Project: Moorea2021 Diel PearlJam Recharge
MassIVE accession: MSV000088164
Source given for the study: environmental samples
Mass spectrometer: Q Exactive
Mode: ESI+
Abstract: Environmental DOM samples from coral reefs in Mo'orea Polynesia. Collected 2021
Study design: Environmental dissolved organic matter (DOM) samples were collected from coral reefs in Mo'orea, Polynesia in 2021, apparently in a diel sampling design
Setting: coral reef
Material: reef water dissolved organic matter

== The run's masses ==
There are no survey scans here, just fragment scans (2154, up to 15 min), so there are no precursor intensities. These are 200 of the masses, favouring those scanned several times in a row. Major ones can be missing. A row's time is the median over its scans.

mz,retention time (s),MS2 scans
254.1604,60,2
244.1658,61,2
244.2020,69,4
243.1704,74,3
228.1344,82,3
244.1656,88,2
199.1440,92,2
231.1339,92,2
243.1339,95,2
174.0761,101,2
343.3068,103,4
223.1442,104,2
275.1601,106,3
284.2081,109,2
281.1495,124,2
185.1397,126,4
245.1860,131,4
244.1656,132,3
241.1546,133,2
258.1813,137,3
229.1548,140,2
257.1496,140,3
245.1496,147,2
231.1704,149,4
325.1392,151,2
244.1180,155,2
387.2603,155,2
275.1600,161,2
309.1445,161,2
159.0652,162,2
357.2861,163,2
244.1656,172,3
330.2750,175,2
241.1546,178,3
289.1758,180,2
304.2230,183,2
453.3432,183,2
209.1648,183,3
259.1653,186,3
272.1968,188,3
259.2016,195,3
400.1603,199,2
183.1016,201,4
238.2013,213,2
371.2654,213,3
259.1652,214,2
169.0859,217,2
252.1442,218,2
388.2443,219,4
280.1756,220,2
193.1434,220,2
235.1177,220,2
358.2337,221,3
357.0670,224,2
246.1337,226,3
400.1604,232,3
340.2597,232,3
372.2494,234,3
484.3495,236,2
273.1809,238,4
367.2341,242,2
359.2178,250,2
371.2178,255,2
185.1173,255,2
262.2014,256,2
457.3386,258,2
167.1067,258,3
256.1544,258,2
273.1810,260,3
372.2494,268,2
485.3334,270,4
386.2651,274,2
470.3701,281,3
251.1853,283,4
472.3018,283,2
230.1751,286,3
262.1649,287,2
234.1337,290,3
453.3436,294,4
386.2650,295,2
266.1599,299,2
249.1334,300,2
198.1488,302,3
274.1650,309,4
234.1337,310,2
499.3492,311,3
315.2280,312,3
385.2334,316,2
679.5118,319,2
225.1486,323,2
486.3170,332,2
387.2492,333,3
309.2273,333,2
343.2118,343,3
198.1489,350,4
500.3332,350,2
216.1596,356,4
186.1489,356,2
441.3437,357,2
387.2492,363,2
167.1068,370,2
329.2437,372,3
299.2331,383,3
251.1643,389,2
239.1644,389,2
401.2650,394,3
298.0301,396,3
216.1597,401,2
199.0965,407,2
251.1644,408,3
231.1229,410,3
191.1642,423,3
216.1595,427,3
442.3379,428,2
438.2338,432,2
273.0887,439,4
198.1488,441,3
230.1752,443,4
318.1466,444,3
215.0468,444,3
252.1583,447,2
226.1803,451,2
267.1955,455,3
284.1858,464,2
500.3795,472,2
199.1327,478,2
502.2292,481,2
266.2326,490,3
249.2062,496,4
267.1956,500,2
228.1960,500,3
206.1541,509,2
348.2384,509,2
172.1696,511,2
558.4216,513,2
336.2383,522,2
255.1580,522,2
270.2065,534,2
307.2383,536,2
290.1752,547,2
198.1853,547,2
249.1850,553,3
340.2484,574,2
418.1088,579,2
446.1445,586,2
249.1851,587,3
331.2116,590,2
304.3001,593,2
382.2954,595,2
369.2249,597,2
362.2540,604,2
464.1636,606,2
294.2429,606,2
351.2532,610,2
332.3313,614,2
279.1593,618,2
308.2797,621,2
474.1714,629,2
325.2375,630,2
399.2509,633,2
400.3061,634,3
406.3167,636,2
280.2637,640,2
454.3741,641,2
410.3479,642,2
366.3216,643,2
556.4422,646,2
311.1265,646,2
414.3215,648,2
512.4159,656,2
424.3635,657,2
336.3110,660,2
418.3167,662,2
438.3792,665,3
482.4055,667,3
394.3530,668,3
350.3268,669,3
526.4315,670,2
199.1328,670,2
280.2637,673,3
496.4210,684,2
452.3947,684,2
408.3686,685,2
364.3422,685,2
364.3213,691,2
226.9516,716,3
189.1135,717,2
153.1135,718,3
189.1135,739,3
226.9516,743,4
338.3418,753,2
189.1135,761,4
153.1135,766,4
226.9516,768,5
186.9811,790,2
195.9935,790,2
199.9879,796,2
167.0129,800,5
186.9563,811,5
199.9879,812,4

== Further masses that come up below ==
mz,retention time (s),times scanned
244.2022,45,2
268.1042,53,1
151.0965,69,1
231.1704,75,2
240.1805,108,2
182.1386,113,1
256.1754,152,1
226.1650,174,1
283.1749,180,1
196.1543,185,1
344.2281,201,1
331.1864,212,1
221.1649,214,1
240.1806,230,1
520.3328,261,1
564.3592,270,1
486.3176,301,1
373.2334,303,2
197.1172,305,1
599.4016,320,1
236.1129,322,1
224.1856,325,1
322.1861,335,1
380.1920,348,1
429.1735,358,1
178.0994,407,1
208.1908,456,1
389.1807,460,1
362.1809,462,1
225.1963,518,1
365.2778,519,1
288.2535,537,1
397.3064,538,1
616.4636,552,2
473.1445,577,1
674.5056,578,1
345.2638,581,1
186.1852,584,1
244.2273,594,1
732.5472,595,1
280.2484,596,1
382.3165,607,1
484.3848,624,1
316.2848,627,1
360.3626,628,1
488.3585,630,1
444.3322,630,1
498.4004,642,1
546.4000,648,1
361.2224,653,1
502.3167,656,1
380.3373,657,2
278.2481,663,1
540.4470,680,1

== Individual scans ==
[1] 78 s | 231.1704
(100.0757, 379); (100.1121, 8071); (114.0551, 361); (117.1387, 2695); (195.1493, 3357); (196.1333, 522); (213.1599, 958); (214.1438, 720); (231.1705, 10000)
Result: Likely 5-(6-aminohexylamino)-5-oxopentanoic acid, NCCCCCCNC(=O)CCCC(=O)O (C11H22N2O3, [M+H]+). (p = 0.72). Likely class: Fatty Acyls.
Chance of each structure for C11H22N2O3 [M+H]+:
  5-(6-aminohexylamino)-5-oxopentanoic acid, NCCCCCCNC(=O)CCCC(=O)O, p=0.72
  other, p=0.28
Annotated peaks:
  231.1705 = C11H23N2O3+ (precursor)
  214.1438 = C11H20NO3+ (loss of NH3)
  213.1599 = C11H21N2O2+ (loss of H2O)
  196.1333 = C11H18NO2+ (loss of H2O + NH3)
  195.1493 = C11H19N2O+ (loss of 2 H2O)
  117.1387 = C6H17N2+ from *NCCCCCCN
  114.0551 = C5H8NO2+
  100.1121 = C6H14N+ from *CCCCCCN
  100.0757 = C5H10NO+

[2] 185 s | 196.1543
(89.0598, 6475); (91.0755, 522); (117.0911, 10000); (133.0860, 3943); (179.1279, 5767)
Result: Likely 2-[2-(2-Ethoxyethoxy)ethoxy]ethanol, CCOCCOCCOCCO (C8H18O4, [M+NH4]+). (p = 0.74). Likely class: Organooxygen compounds.
Chance of each structure for C8H18O4 [M+NH4]+:
  2-[2-(2-Ethoxyethoxy)ethoxy]ethanol, CCOCCOCCOCCO, p=0.74
  other, p=0.26
Annotated peaks:
  179.1279 = C8H19O4+ (loss of NH3)
  133.0860 = C6H13O3+
  117.0911 = C6H13O2+ from *CCOCCOCC
  91.0755 = C4H11O2+
  89.0598 = C4H9O2+

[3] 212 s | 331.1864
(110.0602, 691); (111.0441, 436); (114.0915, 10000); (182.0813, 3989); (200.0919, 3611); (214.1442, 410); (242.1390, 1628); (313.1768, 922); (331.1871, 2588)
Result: [M+H]+ of C15H26N2O6; a weak lead is O=C(O)CCCNC(=O)CCCCCC(=O)NCCCC(=O)O or something close to it. (p = 0.51). Likely class: Carboxylic acids and derivatives.
Annotated peaks:
  331.1871 = C15H27N2O6+ (precursor)
  313.1768 = C15H25N2O5+ (loss of H2O)
  242.1390 = C12H20NO4+ (loss of C3H7NO2)
  214.1442 = C11H20NO3+
  200.0919 = C9H14NO4+
  182.0813 = C9H12NO3+
  114.0915 = C6H12NO+
  111.0441 = C6H7O2+
  110.0602 = C6H8NO+

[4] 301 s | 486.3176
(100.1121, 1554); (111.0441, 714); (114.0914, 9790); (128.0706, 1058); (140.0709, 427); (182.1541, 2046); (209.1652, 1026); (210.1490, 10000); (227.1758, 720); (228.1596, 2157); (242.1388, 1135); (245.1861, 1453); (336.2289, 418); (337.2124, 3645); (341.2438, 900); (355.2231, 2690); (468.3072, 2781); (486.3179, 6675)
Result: [M+H]+ of C24H43N3O7; a weak lead is O=C(O)CCCCCNC(=O)CCCCCNC(=O)CCCCCNC(=O)CCCCC(=O)O or something close to it. (p = 0.51). Likely class: Carboxylic acids and derivatives.
Chance of each structure for C24H43N3O7 [M+H]+:
  O=C(O)CCCCCNC(=O)CCCCCNC(=O)CCCCCNC(=O)CCCCC(=O)O, p=0.18
  other, p=0.82
Annotated peaks:
  486.3179 = C24H44N3O7+ (precursor)
  468.3072 = C24H42N3O6+ (loss of H2O)
  355.2231 = C18H31N2O5+
  341.2438 = C18H33N2O4+
  337.2124 = C18H29N2O4+
  336.2289 = C18H30N3O3+
  245.1861 = C12H25N2O3+
  242.1388 = C12H20NO4+
  228.1596 = C12H22NO3+
  227.1758 = C12H23N2O2+
  210.1490 = C12H20NO2+
  209.1652 = C12H21N2O+
  182.1541 = C11H20NO+
  140.0709 = C7H10NO2+
  128.0706 = C6H10NO2+
  114.0914 = C6H12NO+
  111.0441 = C6H7O2+
  100.1121 = C6H14N+

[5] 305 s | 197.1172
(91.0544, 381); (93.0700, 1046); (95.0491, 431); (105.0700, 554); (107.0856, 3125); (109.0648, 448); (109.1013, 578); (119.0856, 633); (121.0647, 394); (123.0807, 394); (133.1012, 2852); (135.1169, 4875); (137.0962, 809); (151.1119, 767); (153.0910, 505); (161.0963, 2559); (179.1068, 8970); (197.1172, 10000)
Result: [M+H]+, C11H16O3, C12=CC(=O)OC1(C)CC(O)CC2(C)C, Loliolide [level 2]. (Benzofurans).
Annotated peaks:
  197.1172 = C11H17O3+ (precursor)
  179.1068 = C11H15O2+ (loss of H2O)
  161.0963 = C11H13O+ (loss of 2 H2O)
  151.1119 = C10H15O+ (loss of CH2O2)
  137.0962 = C9H13O+ (loss of C2H4O2)
  135.1169 = C10H15+ (loss of CH2O3)
  133.1012 = C10H13+ (loss of CH2O2 + H2O)
  123.0807 = C8H11O+ (loss of C3H6O2)
  121.0647 = C8H9O+ (loss of C3H8O2)
  119.0856 = C9H11+ (loss of C2H6O3)
  109.1013 = C8H13+ (loss of C3H4O3)
  109.0648 = C7H9O+ (loss of C4H8O2)
  107.0856 = C8H11+ (loss of C3H6O3)
  105.0700 = C8H9+ (loss of C3H8O3)
  95.0491 = C6H7O+
  93.0700 = C7H9+
  91.0544 = C7H7+

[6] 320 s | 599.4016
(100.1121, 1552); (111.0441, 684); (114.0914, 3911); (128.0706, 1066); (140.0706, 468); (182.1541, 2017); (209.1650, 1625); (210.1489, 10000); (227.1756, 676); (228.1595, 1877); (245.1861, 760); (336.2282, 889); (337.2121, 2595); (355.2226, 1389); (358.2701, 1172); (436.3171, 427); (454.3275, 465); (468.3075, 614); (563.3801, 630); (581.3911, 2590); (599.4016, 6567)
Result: [M+H]+ of C30H54N4O8; a weak lead is O=C(O)CCCCCNC(=O)CCCCCNC(=O)CCCCCNC(=O)CCCCCNC(=O)CCCCC(=O)O or something close to it. (p = 0.52). Likely class: Fatty Acyls.
Chance of each structure for C30H54N4O8 [M+H]+:
  O=C(O)CCCCCNC(=O)CCCCCNC(=O)CCCCCNC(=O)CCCCCNC(=O)CCCCC(=O)O, p=0.13
  other, p=0.87
Annotated peaks:
  599.4016 = C30H55N4O8+ (precursor)
  581.3911 = C30H53N4O7+ (loss of H2O)
  563.3801 = C30H51N4O6+ (loss of 2 H2O)
  468.3075 = C24H42N3O6+
  454.3275 = C24H44N3O5+
  436.3171 = C24H42N3O4+
  358.2701 = C18H36N3O4+
  355.2226 = C18H31N2O5+
  337.2121 = C18H29N2O4+
  336.2282 = C18H30N3O3+
  245.1861 = C12H25N2O3+
  228.1595 = C12H22NO3+
  227.1756 = C12H23N2O2+
  210.1489 = C12H20NO2+
  209.1650 = C12H21N2O+
  182.1541 = C11H20NO+
  140.0706 = C7H10NO2+
  128.0706 = C6H10NO2+
  114.0914 = C6H12NO+
  111.0441 = C6H7O2+
  100.1121 = C6H14N+

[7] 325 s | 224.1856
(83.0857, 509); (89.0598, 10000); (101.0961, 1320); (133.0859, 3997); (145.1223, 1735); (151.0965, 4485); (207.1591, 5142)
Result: Triethylene glycol monobutyl ether, CCCCOCCOCCOCCO; C10H22O4, [M+NH4]+. No standard was run. (p = 0.96). Likely class: Organooxygen compounds.
Chance of each structure for C10H22O4 [M+NH4]+:
  Triethylene glycol monobutyl ether, CCCCOCCOCCOCCO, p=0.96
  other, p=0.04
Annotated peaks:
  207.1591 = C10H23O4+ (loss of NH3)
  151.0965 = C6H15O4+ from *OCCOCCOCCO
  145.1223 = C8H17O2+ from *CCOCCOCCCC
  101.0961 = C6H13O+ from *CCOCCCC
  89.0598 = C4H9O2+ from *CCOCCO
  83.0857 = C6H11+

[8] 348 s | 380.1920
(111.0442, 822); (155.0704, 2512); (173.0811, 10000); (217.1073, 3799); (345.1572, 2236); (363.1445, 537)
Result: Likely O=C(O)CCCCC(=O)OCCOCCOC(=O)CCCCC(=O)O (C16H26O9, [M+NH4]+). (p = 0.79). Likely class: Carboxylic acids and derivatives.
Chance of each structure for C16H26O9 [M+NH4]+:
  O=C(O)CCCCC(=O)OCCOCCOC(=O)CCCCC(=O)O, p=0.79
  other, p=0.21
Annotated peaks:
  217.1073 = C10H17O5+ from *CCOCCOC(=O)CCCCC(=O)O
  173.0811 = C8H13O4+ from *CCOC(=O)CCCCC(=O)O
  155.0704 = C8H11O3+
  111.0442 = C6H7O2+

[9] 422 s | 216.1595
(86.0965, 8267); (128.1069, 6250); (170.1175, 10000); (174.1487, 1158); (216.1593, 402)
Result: Ethyl 3-(N-butylacetamido)propionate, CCCCN(CCC(=O)OCC)C(C)=O; C11H21NO3, [M+H]+. No standard was run. (p = 0.96). Likely class: Carboxylic acids and derivatives.
Chance of each structure for C11H21NO3 [M+H]+:
  Ethyl 3-(N-butylacetamido)propionate, CCCCN(CCC(=O)OCC)C(C)=O, p=0.96
  other, p=0.04
Annotated peaks:
  216.1593 = C11H22NO3+ (precursor)
  174.1487 = C9H20NO2+ (loss of C2H2O)
  170.1175 = C9H16NO2+ (loss of C2H6O)
  128.1069 = C7H14NO+ from *CN(CCCC)C(C)=O
  86.0965 = C5H12N+

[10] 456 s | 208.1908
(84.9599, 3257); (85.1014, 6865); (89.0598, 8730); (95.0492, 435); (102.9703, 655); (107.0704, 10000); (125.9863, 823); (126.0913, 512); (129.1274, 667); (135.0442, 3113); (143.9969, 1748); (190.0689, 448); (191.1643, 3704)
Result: Tentatively 2-[2-(Hexyloxy)ethoxy]ethanol, CCCCCCOCCOCCO (C10H22O3, [M+NH4]+). (p = 0.69). Likely class: Organooxygen compounds.
Chance of each structure for C10H22O3 [M+NH4]+:
  2-[2-(Hexyloxy)ethoxy]ethanol, CCCCCCOCCOCCO, p=0.69
  2-[2-(4-methylpentoxy)ethoxy]ethanol, CC(C)CCCOCCOCCO, p=0.04
  other, p=0.27
Annotated peaks:
  191.1643 = C10H23O3+ (loss of NH3)
  129.1274 = C8H17O+
  107.0704 = C4H11O3+
  89.0598 = C4H9O2+
  85.1014 = C6H13+

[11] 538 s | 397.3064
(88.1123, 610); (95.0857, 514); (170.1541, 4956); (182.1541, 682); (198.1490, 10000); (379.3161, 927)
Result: [M+H]+ of C22H40N2O4; a weak lead is CC(C)NC(CCC(=O)NC(CCC(=O)C(C)C)C(=O)C(C)C)C(=O)C(C)C or something close to it. (p = 0.50).
Chance of each structure for C22H40N2O4 [M+H]+:
  CC(C)NC(CCC(=O)NC(CCC(=O)C(C)C)C(=O)C(C)C)C(=O)C(C)C, p=0.22
  other, p=0.78
Annotated peaks:
  198.1490 = C11H20NO2+
  182.1541 = C11H20NO+
  170.1541 = C10H20NO+
  95.0857 = C7H11+
  88.1123 = C5H14N+

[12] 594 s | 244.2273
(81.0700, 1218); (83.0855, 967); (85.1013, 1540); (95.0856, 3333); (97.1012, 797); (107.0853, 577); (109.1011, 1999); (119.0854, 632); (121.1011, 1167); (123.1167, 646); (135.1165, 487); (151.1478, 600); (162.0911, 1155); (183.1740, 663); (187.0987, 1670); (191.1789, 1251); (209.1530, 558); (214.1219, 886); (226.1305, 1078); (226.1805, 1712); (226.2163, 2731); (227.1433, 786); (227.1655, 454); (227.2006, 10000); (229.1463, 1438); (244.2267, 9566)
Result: [M+H]+ of C14H29NO2; a weak lead is N-lauroylethanolamine, CCCCCCCCCCCC(=O)NCCO or something close to it. (p = 0.69). Likely class: Organonitrogen compounds.
Annotated peaks:
  244.2267 = C14H30NO2+ (precursor)
  227.2006 = C14H27O2+ (loss of NH3)
  226.2163 = C14H28NO+ (loss of H2O)
  191.1789 = C14H23+ (loss of 2 H2O + NH3)
  183.1740 = C12H23O+ (loss of C2H7NO)
  151.1478 = C11H19+
  123.1167 = C9H15+
  121.1011 = C9H13+
  119.0854 = C9H11+
  109.1011 = C8H13+
  107.0853 = C8H11+
  97.1012 = C7H13+
  95.0856 = C7H11+
  85.1013 = C6H13+
  83.0855 = C6H11+
  81.0700 = C6H9+

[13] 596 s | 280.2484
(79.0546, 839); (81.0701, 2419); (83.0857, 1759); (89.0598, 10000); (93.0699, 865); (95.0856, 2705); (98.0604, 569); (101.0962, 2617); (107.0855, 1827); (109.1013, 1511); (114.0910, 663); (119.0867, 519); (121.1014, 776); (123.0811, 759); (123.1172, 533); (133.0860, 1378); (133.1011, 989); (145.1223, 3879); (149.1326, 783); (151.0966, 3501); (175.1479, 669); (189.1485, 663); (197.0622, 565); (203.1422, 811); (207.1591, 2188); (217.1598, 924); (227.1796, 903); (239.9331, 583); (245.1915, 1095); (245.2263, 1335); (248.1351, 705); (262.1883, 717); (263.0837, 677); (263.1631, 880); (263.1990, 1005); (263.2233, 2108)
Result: Tentatively 1-[2-[2-(2-butoxyethoxy)ethoxy]ethoxy]butane, CCCCOCCOCCOCCOCCCC (C14H30O4, [M+NH4]+). (p = 0.69). Likely class: Organooxygen compounds.
Chance of each structure for C14H30O4 [M+NH4]+:
  1-[2-[2-(2-butoxyethoxy)ethoxy]ethoxy]butane, CCCCOCCOCCOCCOCCCC, p=0.69
  CC(C)COCCOCCOCCOCC(C)C, p=0.04
  other, p=0.27
Annotated peaks:
  207.1591 = C10H23O4+ (loss of C4H11N)
  151.0966 = C6H15O4+
  149.1326 = C11H17+
  145.1223 = C8H17O2+
  133.1011 = C10H13+
  123.1172 = C9H15+
  123.0811 = C8H11O+
  121.1014 = C9H13+
  109.1013 = C8H13+
  107.0855 = C8H11+
  101.0962 = C6H13O+
  95.0856 = C7H11+
  93.0699 = C7H9+
  83.0857 = C6H11+
  81.0701 = C6H9+
  79.0546 = C6H7+

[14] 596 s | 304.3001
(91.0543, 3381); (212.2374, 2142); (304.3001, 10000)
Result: [M]+ of C21H38N: Benzododecinium, CCCCCCCCCCCC[N+](C)(C)Cc1ccccc1, or an isomer much like it. (p = 0.97). Likely class: Benzene and substituted derivatives.
Annotated peaks:
  304.3001 = C21H38N+ (precursor)
  212.2374 = C14H30N+ (loss of C7H8)
  91.0543 = C7H7+

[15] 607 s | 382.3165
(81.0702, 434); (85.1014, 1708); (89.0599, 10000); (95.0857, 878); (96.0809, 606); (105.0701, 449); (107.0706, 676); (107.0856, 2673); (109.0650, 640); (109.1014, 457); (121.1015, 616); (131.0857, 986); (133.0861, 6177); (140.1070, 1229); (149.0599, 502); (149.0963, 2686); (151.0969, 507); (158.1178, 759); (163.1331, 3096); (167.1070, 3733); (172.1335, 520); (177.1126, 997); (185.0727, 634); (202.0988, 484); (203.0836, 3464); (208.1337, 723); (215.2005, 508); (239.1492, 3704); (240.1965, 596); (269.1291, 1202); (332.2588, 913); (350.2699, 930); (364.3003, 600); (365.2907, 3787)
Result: [M+NH4]+ of C19H40O6; a weak lead is 3,6,9,12,15-Pentaoxatetracosan-1-ol, CCCCCCCCCOCCOCCOCCOCCOCCO or something close to it. (p = 0.50). Likely class: Organooxygen compounds.
Chance of each structure for C19H40O6 [M+NH4]+:
  3,6,9,12,15-Pentaoxatetracosan-1-ol, CCCCCCCCCOCCOCCOCCOCCOCCO, p=0.18
  other, p=0.82
Annotated peaks:
  365.2907 = C19H41O6+ (loss of NH3)
  239.1492 = C10H23O6+
  177.1126 = C8H17O4+
  172.1335 = C9H18NO2+
  167.1070 = C10H15O2+
  163.1331 = C8H19O3+
  158.1178 = C8H16NO2+
  151.0969 = C6H15O4+
  149.0963 = C10H13O+
  133.0861 = C6H13O3+
  131.0857 = C10H11+
  121.1015 = C9H13+
  109.1014 = C8H13+
  109.0650 = C7H9O+
  107.0856 = C8H11+
  107.0706 = C4H11O3+
  105.0701 = C8H9+
  95.0857 = C7H11+
  89.0599 = C4H9O2+
  85.1014 = C6H13+
  81.0702 = C6H9+

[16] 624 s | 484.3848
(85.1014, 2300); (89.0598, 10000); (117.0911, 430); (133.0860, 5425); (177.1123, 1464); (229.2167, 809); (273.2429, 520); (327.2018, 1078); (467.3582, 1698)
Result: [M+NH4]+ of C24H50O8; a weak lead is CCCCCCCCCCOCCOCCOCCOCCOCCOCCOCCO or something close to it. (p = 0.66). Likely class: Organooxygen compounds.
Annotated peaks:
  467.3582 = C24H51O8+ (loss of NH3)
  327.2018 = C14H31O8+
  229.2167 = C14H29O2+
  177.1123 = C8H17O4+
  133.0860 = C6H13O3+
  117.0911 = C6H13O2+
  89.0598 = C4H9O2+
  85.1014 = C6H13+

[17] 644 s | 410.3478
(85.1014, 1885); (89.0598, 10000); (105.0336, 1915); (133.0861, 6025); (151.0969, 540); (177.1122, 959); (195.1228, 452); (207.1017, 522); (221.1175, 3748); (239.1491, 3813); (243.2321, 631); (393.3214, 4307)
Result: [M+NH4]+ of C21H44O6; a weak lead is 2-[2-[2-[2-(2-undecoxyethoxy)ethoxy]ethoxy]ethoxy]ethanol, CCCCCCCCCCCOCCOCCOCCOCCOCCO or something close to it. (p = 0.63). Likely class: Organooxygen compounds.
Annotated peaks:
  393.3214 = C21H45O6+ (loss of NH3)
  239.1491 = C10H23O6+
  195.1228 = C8H19O5+
  151.0969 = C6H15O4+
  105.0336 = C7H5O+
  85.1014 = C6H13+

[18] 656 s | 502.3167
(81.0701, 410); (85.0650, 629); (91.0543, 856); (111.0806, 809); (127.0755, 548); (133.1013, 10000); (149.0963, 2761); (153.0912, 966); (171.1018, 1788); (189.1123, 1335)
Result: C29H40O6, [M+NH4]+: CCCc1ccc(C2OC(C(O)CO)C3OC(c4ccc(CCC)cc4)OC(CCC)C3O2)cc1 or an isomer (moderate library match). Compound class: Benzenoids > Benzene and substituted derivatives.
Annotated peaks:
  189.1123 = C9H17O4+
  171.1018 = C9H15O3+
  153.0912 = C9H13O2+
  149.0963 = C10H13O+
  133.1013 = C10H13+
  91.0543 = C7H7+
  85.0650 = C5H9O+

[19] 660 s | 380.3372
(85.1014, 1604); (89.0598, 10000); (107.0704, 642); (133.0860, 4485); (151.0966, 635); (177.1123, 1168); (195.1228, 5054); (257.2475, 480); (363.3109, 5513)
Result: Likely 3,6,9,12-Tetraoxatetracosan-1-ol, CCCCCCCCCCCCOCCOCCOCCOCCO or a close isomer (C20H42O5, [M+NH4]+). (p = 0.83). Likely class: Organooxygen compounds.
Annotated peaks:
  363.3109 = C20H43O5+ (loss of NH3)
  195.1228 = C8H19O5+
  151.0966 = C6H15O4+
  107.0704 = C4H11O3+
  85.1014 = C6H13+

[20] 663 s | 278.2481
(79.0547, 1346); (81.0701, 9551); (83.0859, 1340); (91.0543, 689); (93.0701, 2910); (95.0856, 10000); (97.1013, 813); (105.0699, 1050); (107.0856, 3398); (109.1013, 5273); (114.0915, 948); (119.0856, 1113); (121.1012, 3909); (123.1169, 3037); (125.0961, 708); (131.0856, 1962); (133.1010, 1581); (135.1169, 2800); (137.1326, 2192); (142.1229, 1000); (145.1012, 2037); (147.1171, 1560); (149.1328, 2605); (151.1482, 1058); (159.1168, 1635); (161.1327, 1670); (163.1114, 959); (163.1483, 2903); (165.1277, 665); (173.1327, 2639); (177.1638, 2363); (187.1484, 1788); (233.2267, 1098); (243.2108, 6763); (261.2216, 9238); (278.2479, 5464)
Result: Probably FA 18:3 amide, C18H31NO, as [M+H]+. (p = 0.76).
Annotated peaks:
  278.2479 = C18H32NO+ (precursor)
  261.2216 = C18H29O+ (loss of NH3)
  243.2108 = C18H27+ (loss of H2O + NH3)
  233.2267 = C17H29+ (loss of CH3NO)
  177.1638 = C13H21+
  165.1277 = C11H17O+
  163.1483 = C12H19+
  163.1114 = C11H15O+
  161.1327 = C12H17+
  151.1482 = C11H19+
  149.1328 = C11H17+
  147.1171 = C11H15+
  145.1012 = C11H13+
  142.1229 = C8H16NO+
  137.1326 = C10H17+
  135.1169 = C10H15+
  133.1010 = C10H13+
  131.0856 = C10H11+
  125.0961 = C8H13O+
  123.1169 = C9H15+
  121.1012 = C9H13+
  119.0856 = C9H11+
  114.0915 = C6H12NO+
  109.1013 = C8H13+
  107.0856 = C8H11+
  105.0699 = C8H9+
  97.1013 = C7H13+
  95.0856 = C7H11+
  93.0701 = C7H9+
  91.0543 = C7H7+
  83.0859 = C6H11+
  81.0701 = C6H9+
  79.0547 = C6H7+

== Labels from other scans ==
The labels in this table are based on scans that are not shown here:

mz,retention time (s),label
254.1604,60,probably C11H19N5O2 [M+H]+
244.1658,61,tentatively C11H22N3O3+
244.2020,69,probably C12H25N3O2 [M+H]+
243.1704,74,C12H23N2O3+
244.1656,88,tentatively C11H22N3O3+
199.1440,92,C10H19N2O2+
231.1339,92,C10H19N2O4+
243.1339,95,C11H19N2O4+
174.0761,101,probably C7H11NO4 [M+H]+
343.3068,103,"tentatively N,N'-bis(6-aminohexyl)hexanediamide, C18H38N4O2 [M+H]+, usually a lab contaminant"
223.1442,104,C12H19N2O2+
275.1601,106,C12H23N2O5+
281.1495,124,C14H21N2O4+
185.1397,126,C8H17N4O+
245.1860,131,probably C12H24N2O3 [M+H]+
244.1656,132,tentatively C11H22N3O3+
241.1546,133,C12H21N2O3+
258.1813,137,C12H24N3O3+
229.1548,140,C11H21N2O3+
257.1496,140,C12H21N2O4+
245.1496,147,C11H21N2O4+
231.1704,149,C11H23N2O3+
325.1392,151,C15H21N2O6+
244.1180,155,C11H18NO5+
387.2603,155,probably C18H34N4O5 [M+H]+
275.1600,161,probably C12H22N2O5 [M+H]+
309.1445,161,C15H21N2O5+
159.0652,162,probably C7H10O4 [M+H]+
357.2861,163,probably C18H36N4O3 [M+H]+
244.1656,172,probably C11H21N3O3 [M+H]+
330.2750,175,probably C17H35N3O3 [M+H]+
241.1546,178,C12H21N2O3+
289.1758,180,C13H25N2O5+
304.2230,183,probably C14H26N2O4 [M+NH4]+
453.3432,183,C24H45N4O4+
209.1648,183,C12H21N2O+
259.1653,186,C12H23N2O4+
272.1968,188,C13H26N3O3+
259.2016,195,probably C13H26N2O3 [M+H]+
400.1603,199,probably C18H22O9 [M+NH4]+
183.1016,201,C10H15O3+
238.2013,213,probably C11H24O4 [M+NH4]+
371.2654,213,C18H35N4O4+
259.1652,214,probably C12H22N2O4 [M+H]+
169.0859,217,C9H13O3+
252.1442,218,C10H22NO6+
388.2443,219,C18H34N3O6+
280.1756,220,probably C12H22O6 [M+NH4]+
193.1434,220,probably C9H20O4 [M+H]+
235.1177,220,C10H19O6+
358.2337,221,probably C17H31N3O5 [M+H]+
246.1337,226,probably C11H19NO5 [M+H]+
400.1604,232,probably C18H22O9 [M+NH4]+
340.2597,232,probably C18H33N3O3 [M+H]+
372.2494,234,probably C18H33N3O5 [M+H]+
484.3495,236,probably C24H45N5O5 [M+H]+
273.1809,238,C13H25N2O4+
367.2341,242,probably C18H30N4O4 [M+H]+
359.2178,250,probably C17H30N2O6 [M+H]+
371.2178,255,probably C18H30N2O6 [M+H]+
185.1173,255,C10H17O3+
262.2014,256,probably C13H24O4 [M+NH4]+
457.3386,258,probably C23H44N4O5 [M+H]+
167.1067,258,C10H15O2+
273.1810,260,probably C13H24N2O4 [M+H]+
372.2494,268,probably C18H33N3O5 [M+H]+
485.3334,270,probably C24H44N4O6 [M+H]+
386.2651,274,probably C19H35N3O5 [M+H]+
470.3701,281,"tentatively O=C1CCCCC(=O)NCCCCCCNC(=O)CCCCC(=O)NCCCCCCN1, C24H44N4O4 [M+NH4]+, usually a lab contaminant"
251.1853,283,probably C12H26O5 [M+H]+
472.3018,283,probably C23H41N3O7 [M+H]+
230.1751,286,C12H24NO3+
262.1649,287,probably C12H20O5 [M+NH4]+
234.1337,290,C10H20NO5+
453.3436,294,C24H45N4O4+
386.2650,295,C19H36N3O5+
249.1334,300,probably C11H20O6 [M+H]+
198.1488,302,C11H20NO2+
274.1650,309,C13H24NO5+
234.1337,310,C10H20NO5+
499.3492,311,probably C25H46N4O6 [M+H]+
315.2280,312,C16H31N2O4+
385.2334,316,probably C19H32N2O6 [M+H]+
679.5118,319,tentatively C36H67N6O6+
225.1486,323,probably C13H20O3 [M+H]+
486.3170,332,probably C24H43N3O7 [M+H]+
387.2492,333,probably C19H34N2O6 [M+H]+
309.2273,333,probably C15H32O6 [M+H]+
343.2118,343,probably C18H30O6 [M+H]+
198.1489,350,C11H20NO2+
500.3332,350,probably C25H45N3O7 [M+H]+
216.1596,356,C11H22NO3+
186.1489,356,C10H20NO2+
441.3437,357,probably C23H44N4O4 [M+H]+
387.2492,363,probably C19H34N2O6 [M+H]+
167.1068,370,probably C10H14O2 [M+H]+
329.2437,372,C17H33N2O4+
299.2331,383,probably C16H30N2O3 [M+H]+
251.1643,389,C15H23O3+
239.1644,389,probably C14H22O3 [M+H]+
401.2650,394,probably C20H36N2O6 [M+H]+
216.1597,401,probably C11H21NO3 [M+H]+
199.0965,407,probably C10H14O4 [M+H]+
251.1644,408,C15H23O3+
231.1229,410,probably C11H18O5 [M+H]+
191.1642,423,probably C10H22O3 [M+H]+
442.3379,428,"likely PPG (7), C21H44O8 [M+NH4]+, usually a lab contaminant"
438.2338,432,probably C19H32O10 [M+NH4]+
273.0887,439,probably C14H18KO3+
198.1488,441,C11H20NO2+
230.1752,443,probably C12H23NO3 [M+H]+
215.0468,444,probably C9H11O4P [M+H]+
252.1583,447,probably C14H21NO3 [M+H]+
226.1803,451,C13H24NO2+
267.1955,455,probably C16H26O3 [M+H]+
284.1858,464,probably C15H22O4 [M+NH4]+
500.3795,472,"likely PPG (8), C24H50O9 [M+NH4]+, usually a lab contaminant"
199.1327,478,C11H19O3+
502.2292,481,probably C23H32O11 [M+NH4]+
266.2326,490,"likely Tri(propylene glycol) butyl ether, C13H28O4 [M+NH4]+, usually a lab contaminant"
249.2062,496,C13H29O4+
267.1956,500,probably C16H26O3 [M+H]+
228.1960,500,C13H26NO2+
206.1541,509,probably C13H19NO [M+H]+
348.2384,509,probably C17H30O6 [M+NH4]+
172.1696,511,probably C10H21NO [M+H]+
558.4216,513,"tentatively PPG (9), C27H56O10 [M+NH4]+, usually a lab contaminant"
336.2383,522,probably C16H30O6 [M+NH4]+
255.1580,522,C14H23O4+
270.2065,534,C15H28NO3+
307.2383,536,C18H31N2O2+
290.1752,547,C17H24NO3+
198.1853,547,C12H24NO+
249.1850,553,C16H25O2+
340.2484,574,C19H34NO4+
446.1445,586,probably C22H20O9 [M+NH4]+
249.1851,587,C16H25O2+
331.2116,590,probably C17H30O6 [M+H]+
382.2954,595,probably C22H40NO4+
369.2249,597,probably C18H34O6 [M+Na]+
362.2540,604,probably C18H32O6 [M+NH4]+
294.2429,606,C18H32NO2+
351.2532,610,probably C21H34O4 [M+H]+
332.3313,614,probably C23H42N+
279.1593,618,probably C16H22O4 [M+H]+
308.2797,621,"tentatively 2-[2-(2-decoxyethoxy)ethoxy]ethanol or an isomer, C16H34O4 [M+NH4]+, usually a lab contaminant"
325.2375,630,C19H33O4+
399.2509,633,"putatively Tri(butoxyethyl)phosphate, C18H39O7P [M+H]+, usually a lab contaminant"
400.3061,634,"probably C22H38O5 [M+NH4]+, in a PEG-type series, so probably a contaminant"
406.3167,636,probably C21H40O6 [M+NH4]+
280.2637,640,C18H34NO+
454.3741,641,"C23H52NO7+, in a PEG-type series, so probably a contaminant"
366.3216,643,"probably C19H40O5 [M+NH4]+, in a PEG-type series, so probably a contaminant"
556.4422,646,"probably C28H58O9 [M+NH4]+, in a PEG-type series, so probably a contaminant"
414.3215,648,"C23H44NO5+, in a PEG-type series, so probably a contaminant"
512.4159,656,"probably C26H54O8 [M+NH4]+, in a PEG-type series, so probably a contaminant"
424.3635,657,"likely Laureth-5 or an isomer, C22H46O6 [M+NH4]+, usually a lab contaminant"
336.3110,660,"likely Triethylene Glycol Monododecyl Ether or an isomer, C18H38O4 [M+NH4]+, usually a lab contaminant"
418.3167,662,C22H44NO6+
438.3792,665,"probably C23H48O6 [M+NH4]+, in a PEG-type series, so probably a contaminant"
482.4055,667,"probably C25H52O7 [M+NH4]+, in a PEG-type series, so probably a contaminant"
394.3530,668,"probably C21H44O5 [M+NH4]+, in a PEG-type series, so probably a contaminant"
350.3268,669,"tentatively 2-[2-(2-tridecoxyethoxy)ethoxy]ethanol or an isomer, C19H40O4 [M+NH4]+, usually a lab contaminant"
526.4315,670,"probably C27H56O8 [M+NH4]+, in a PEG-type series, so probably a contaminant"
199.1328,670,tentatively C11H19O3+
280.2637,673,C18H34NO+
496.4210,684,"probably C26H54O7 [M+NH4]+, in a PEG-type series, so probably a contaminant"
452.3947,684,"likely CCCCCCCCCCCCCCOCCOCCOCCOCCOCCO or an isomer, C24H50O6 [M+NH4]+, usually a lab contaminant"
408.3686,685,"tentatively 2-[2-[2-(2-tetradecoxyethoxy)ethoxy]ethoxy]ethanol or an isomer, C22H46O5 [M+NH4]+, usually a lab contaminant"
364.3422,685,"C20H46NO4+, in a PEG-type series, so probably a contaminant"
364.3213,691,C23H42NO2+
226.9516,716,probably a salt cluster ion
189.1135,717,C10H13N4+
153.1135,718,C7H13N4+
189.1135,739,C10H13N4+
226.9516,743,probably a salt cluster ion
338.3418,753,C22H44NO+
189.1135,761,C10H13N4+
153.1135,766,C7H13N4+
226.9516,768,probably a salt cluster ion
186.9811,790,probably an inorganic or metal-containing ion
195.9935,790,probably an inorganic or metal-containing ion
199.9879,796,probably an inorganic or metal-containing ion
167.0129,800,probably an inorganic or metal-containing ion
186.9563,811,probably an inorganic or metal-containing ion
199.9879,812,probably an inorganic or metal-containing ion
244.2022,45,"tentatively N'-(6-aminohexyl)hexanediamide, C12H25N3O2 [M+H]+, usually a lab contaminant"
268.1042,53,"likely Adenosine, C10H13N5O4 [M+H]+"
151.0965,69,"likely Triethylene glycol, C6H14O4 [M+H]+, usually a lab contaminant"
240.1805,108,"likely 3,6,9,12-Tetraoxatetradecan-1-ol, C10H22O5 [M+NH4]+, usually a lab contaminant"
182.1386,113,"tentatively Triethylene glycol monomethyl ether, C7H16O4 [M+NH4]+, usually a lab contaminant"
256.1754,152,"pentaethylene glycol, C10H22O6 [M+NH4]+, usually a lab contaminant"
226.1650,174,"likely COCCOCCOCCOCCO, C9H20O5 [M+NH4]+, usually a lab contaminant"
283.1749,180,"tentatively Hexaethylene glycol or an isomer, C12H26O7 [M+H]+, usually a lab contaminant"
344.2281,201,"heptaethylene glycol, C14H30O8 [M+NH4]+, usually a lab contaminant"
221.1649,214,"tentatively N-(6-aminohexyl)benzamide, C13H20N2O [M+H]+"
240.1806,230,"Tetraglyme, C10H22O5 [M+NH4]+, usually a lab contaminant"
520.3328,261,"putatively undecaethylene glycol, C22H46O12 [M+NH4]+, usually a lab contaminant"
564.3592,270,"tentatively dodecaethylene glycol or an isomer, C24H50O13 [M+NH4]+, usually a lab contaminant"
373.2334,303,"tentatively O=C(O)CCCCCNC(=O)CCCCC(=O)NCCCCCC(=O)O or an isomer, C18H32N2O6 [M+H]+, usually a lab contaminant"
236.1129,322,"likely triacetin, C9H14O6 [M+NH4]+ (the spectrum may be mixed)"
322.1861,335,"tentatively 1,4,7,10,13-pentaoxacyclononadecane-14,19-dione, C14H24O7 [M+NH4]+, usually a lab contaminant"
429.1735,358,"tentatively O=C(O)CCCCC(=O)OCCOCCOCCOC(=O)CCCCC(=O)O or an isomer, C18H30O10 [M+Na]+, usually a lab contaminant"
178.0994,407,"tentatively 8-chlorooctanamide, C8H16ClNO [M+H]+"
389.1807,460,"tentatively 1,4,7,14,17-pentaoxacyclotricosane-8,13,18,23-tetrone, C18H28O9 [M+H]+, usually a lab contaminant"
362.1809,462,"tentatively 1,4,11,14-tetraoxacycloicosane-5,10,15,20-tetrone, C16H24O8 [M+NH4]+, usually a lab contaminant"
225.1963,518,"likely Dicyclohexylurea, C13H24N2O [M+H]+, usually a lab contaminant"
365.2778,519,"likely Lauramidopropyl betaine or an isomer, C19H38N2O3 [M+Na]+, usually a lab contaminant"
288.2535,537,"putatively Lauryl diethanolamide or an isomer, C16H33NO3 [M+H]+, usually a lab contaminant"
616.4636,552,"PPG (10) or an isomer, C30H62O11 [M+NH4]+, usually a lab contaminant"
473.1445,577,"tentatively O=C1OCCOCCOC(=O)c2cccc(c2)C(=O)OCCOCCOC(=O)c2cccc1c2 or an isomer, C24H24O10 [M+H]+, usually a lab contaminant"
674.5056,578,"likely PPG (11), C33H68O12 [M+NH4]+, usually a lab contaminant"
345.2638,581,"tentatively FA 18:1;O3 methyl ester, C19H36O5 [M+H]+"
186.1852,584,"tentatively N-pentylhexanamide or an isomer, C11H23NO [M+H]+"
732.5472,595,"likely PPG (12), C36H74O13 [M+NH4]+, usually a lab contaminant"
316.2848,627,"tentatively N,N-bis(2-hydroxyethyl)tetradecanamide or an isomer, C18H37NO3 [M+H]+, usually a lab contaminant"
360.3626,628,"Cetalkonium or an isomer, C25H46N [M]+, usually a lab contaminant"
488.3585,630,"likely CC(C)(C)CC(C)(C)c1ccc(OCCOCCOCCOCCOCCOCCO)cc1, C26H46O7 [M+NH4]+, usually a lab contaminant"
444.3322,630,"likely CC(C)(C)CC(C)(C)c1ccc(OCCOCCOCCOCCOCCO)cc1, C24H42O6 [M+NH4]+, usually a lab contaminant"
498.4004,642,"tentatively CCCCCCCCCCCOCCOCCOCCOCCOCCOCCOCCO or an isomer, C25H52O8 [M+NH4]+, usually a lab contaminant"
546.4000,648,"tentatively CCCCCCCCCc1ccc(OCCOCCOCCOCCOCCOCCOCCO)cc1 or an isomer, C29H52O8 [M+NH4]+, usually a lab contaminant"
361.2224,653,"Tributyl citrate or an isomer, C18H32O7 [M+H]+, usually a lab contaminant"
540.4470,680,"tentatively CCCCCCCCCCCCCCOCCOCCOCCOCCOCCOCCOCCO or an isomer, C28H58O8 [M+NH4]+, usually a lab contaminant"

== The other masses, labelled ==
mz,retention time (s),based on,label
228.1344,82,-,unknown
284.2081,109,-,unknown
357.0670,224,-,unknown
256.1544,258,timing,probably [M+H-NH3]+ of the molecule that gives 273.1810 (C13H24N2O4)
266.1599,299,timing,probably [M+NH4]+ of the molecule that gives 249.1334 (C11H20O6)
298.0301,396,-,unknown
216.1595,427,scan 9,"Ethyl 3-(N-butylacetamido)propionate, C11H21NO3 [M+H]+"
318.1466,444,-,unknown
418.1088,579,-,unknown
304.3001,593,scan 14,"Benzododecinium or an isomer, C21H38N [M]+, usually a lab contaminant"
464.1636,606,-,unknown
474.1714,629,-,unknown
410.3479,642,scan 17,"tentatively 2-[2-[2-[2-(2-undecoxyethoxy)ethoxy]ethoxy]ethoxy]ethanol or an isomer, C21H44O6 [M+NH4]+, usually a lab contaminant"
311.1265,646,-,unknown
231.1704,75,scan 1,"likely 5-(6-aminohexylamino)-5-oxopentanoic acid, C11H22N2O3 [M+H]+"
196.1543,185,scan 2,"likely 2-[2-(2-Ethoxyethoxy)ethoxy]ethanol, C8H18O4 [M+NH4]+, usually a lab contaminant"
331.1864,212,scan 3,"tentatively O=C(O)CCCNC(=O)CCCCCC(=O)NCCCC(=O)O or an isomer, C15H26N2O6 [M+H]+"
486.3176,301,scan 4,"tentatively O=C(O)CCCCCNC(=O)CCCCCNC(=O)CCCCCNC(=O)CCCCC(=O)O or an isomer, C24H43N3O7 [M+H]+, usually a lab contaminant"
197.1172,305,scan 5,"putatively Loliolide, C11H16O3 [M+H]+"
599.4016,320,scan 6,"tentatively O=C(O)CCCCCNC(=O)CCCCCNC(=O)CCCCCNC(=O)CCCCCNC(=O)CCCCC(=O)O or an isomer, C30H54N4O8 [M+H]+, usually a lab contaminant"
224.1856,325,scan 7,"Triethylene glycol monobutyl ether, C10H22O4 [M+NH4]+, usually a lab contaminant"
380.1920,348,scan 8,"likely O=C(O)CCCCC(=O)OCCOCCOC(=O)CCCCC(=O)O, C16H26O9 [M+NH4]+, usually a lab contaminant"
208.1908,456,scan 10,"tentatively 2-[2-(Hexyloxy)ethoxy]ethanol, C10H22O3 [M+NH4]+, usually a lab contaminant"
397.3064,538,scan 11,"tentatively CC(C)NC(CCC(=O)NC(CCC(=O)C(C)C)C(=O)C(C)C)C(=O)C(C)C or an isomer, C22H40N2O4 [M+H]+"
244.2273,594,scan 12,"tentatively N-lauroylethanolamine or an isomer, C14H29NO2 [M+H]+"
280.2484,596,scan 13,"tentatively 1-[2-[2-(2-butoxyethoxy)ethoxy]ethoxy]butane, C14H30O4 [M+NH4]+, usually a lab contaminant"
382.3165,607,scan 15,"tentatively 3,6,9,12,15-Pentaoxatetracosan-1-ol or an isomer, C19H40O6 [M+NH4]+, usually a lab contaminant"
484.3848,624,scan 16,"tentatively CCCCCCCCCCOCCOCCOCCOCCOCCOCCOCCO or an isomer, C24H50O8 [M+NH4]+, usually a lab contaminant"
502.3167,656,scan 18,"tentatively CCCc1ccc(C2OC(C(O)CO)C3OC(c4ccc(CCC)cc4)OC(CCC)C3O2)cc1 or an isomer, C29H40O6 [M+NH4]+"
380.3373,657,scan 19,"likely 3,6,9,12-Tetraoxatetracosan-1-ol or an isomer, C20H42O5 [M+NH4]+, usually a lab contaminant"
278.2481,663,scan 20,"likely FA 18:3 amide, C18H31NO [M+H]+"

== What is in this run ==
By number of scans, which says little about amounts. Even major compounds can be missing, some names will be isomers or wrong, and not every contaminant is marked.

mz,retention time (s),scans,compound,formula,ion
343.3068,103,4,"tentatively N,N'-bis(6-aminohexyl)hexanediamide, usually a lab contaminant",C18H38N4O2,[M+H]+
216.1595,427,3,Ethyl 3-(N-butylacetamido)propionate,C11H21NO3,[M+H]+
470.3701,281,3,"tentatively O=C1CCCCC(=O)NCCCCCCNC(=O)CCCCC(=O)NCCCCCCN1, usually a lab contaminant",C24H44N4O4,[M+NH4]+
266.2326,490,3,"likely Tri(propylene glycol) butyl ether, usually a lab contaminant",C13H28O4,[M+NH4]+
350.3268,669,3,"tentatively 2-[2-(2-tridecoxyethoxy)ethoxy]ethanol or an isomer, usually a lab contaminant",C19H40O4,[M+NH4]+
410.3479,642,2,"tentatively 2-[2-[2-[2-(2-undecoxyethoxy)ethoxy]ethoxy]ethoxy]ethanol or an isomer, usually a lab contaminant",C21H44O6,[M+NH4]+
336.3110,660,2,"likely Triethylene Glycol Monododecyl Ether or an isomer, usually a lab contaminant",C18H38O4,[M+NH4]+
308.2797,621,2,"tentatively 2-[2-(2-decoxyethoxy)ethoxy]ethanol or an isomer, usually a lab contaminant",C16H34O4,[M+NH4]+
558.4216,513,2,"tentatively PPG (9), usually a lab contaminant",C27H56O10,[M+NH4]+
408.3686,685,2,"tentatively 2-[2-[2-(2-tetradecoxyethoxy)ethoxy]ethoxy]ethanol or an isomer, usually a lab contaminant",C22H46O5,[M+NH4]+
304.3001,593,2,"Benzododecinium or an isomer, usually a lab contaminant",C21H38N,[M]+
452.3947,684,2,"likely CCCCCCCCCCCCCCOCCOCCOCCOCCOCCO or an isomer, usually a lab contaminant",C24H50O6,[M+NH4]+
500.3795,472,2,"likely PPG (8), usually a lab contaminant",C24H50O9,[M+NH4]+
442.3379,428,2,"likely PPG (7), usually a lab contaminant",C21H44O8,[M+NH4]+
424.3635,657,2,"likely Laureth-5 or an isomer, usually a lab contaminant",C22H46O6,[M+NH4]+
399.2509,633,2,"putatively Tri(butoxyethyl)phosphate, usually a lab contaminant",C18H39O7P,[M+H]+
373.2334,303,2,"tentatively O=C(O)CCCCCNC(=O)CCCCC(=O)NCCCCCC(=O)O or an isomer, usually a lab contaminant",C18H32N2O6,[M+H]+
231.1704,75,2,likely 5-(6-aminohexylamino)-5-oxopentanoic acid,C11H22N2O3,[M+H]+
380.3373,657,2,"likely 3,6,9,12-Tetraoxatetracosan-1-ol or an isomer, usually a lab contaminant",C20H42O5,[M+NH4]+
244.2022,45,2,"tentatively N'-(6-aminohexyl)hexanediamide, usually a lab contaminant",C12H25N3O2,[M+H]+
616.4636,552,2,"PPG (10) or an isomer, usually a lab contaminant",C30H62O11,[M+NH4]+
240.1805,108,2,"likely 3,6,9,12-Tetraoxatetradecan-1-ol, usually a lab contaminant",C10H22O5,[M+NH4]+
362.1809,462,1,"tentatively 1,4,11,14-tetraoxacycloicosane-5,10,15,20-tetrone, usually a lab contaminant",C16H24O8,[M+NH4]+
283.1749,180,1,"tentatively Hexaethylene glycol or an isomer, usually a lab contaminant",C12H26O7,[M+H]+
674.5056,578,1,"likely PPG (11), usually a lab contaminant",C33H68O12,[M+NH4]+
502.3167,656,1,tentatively CCCc1ccc(C2OC(C(O)CO)C3OC(c4ccc(CCC)cc4)OC(CCC)C3O2)cc1 or an isomer,C29H40O6,[M+NH4]+
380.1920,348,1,"likely O=C(O)CCCCC(=O)OCCOCCOC(=O)CCCCC(=O)O, usually a lab contaminant",C16H26O9,[M+NH4]+
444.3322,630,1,"likely CC(C)(C)CC(C)(C)c1ccc(OCCOCCOCCOCCOCCO)cc1, usually a lab contaminant",C24H42O6,[M+NH4]+
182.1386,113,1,"tentatively Triethylene glycol monomethyl ether, usually a lab contaminant",C7H16O4,[M+NH4]+
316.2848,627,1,"tentatively N,N-bis(2-hydroxyethyl)tetradecanamide or an isomer, usually a lab contaminant",C18H37NO3,[M+H]+
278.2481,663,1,likely FA 18:3 amide,C18H31NO,[M+H]+
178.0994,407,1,tentatively 8-chlorooctanamide,C8H16ClNO,[M+H]+
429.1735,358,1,"tentatively O=C(O)CCCCC(=O)OCCOCCOCCOC(=O)CCCCC(=O)O or an isomer, usually a lab contaminant",C18H30O10,[M+Na]+
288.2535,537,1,"putatively Lauryl diethanolamide or an isomer, usually a lab contaminant",C16H33NO3,[M+H]+
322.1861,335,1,"tentatively 1,4,7,10,13-pentaoxacyclononadecane-14,19-dione, usually a lab contaminant",C14H24O7,[M+NH4]+
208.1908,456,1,"tentatively 2-[2-(Hexyloxy)ethoxy]ethanol, usually a lab contaminant",C10H22O3,[M+NH4]+
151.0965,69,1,"likely Triethylene glycol, usually a lab contaminant",C6H14O4,[M+H]+
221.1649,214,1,tentatively N-(6-aminohexyl)benzamide,C13H20N2O,[M+H]+
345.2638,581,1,tentatively FA 18:1;O3 methyl ester,C19H36O5,[M+H]+
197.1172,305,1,putatively Loliolide,C11H16O3,[M+H]+
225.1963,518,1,"likely Dicyclohexylurea, usually a lab contaminant",C13H24N2O,[M+H]+
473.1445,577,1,"tentatively O=C1OCCOCCOC(=O)c2cccc(c2)C(=O)OCCOCCOC(=O)c2cccc1c2 or an isomer, usually a lab contaminant",C24H24O10,[M+H]+
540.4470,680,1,"tentatively CCCCCCCCCCCCCCOCCOCCOCCOCCOCCOCCOCCO or an isomer, usually a lab contaminant",C28H58O8,[M+NH4]+
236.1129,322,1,likely triacetin (the spectrum may be mixed),C9H14O6,[M+NH4]+
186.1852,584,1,tentatively N-pentylhexanamide or an isomer,C11H23NO,[M+H]+
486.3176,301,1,"tentatively O=C(O)CCCCCNC(=O)CCCCCNC(=O)CCCCCNC(=O)CCCCC(=O)O or an isomer, usually a lab contaminant",C24H43N3O7,[M+H]+
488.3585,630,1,"likely CC(C)(C)CC(C)(C)c1ccc(OCCOCCOCCOCCOCCOCCO)cc1, usually a lab contaminant",C26H46O7,[M+NH4]+
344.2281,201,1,"heptaethylene glycol, usually a lab contaminant",C14H30O8,[M+NH4]+
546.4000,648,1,"tentatively CCCCCCCCCc1ccc(OCCOCCOCCOCCOCCOCCOCCO)cc1 or an isomer, usually a lab contaminant",C29H52O8,[M+NH4]+
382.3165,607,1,"tentatively 3,6,9,12,15-Pentaoxatetracosan-1-ol or an isomer, usually a lab contaminant",C19H40O6,[M+NH4]+
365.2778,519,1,"likely Lauramidopropyl betaine or an isomer, usually a lab contaminant",C19H38N2O3,[M+Na]+
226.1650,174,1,"likely COCCOCCOCCOCCO, usually a lab contaminant",C9H20O5,[M+NH4]+
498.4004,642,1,"tentatively CCCCCCCCCCCOCCOCCOCCOCCOCCOCCOCCO or an isomer, usually a lab contaminant",C25H52O8,[M+NH4]+
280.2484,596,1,"tentatively 1-[2-[2-(2-butoxyethoxy)ethoxy]ethoxy]butane, usually a lab contaminant",C14H30O4,[M+NH4]+
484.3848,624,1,"tentatively CCCCCCCCCCOCCOCCOCCOCCOCCOCCOCCO or an isomer, usually a lab contaminant",C24H50O8,[M+NH4]+
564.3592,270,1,"tentatively dodecaethylene glycol or an isomer, usually a lab contaminant",C24H50O13,[M+NH4]+
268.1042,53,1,likely Adenosine,C10H13N5O4,[M+H]+
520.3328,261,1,"putatively undecaethylene glycol, usually a lab contaminant",C22H46O12,[M+NH4]+
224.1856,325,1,"Triethylene glycol monobutyl ether, usually a lab contaminant",C10H22O4,[M+NH4]+
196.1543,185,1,"likely 2-[2-(2-Ethoxyethoxy)ethoxy]ethanol, usually a lab contaminant",C8H18O4,[M+NH4]+
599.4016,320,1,"tentatively O=C(O)CCCCCNC(=O)CCCCCNC(=O)CCCCCNC(=O)CCCCCNC(=O)CCCCC(=O)O or an isomer, usually a lab contaminant",C30H54N4O8,[M+H]+
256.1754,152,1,"pentaethylene glycol, usually a lab contaminant",C10H22O6,[M+NH4]+
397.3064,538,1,tentatively CC(C)NC(CCC(=O)NC(CCC(=O)C(C)C)C(=O)C(C)C)C(=O)C(C)C or an isomer,C22H40N2O4,[M+H]+
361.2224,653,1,"Tributyl citrate or an isomer, usually a lab contaminant",C18H32O7,[M+H]+
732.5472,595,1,"likely PPG (12), usually a lab contaminant",C36H74O13,[M+NH4]+
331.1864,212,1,tentatively O=C(O)CCCNC(=O)CCCCCC(=O)NCCCC(=O)O or an isomer,C15H26N2O6,[M+H]+
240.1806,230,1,"Tetraglyme, usually a lab contaminant",C10H22O5,[M+NH4]+
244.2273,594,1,tentatively N-lauroylethanolamine or an isomer,C14H29NO2,[M+H]+
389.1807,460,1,"tentatively 1,4,7,14,17-pentaoxacyclotricosane-8,13,18,23-tetrone, usually a lab contaminant",C18H28O9,[M+H]+
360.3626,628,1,"Cetalkonium or an isomer, usually a lab contaminant",C25H46N,[M]+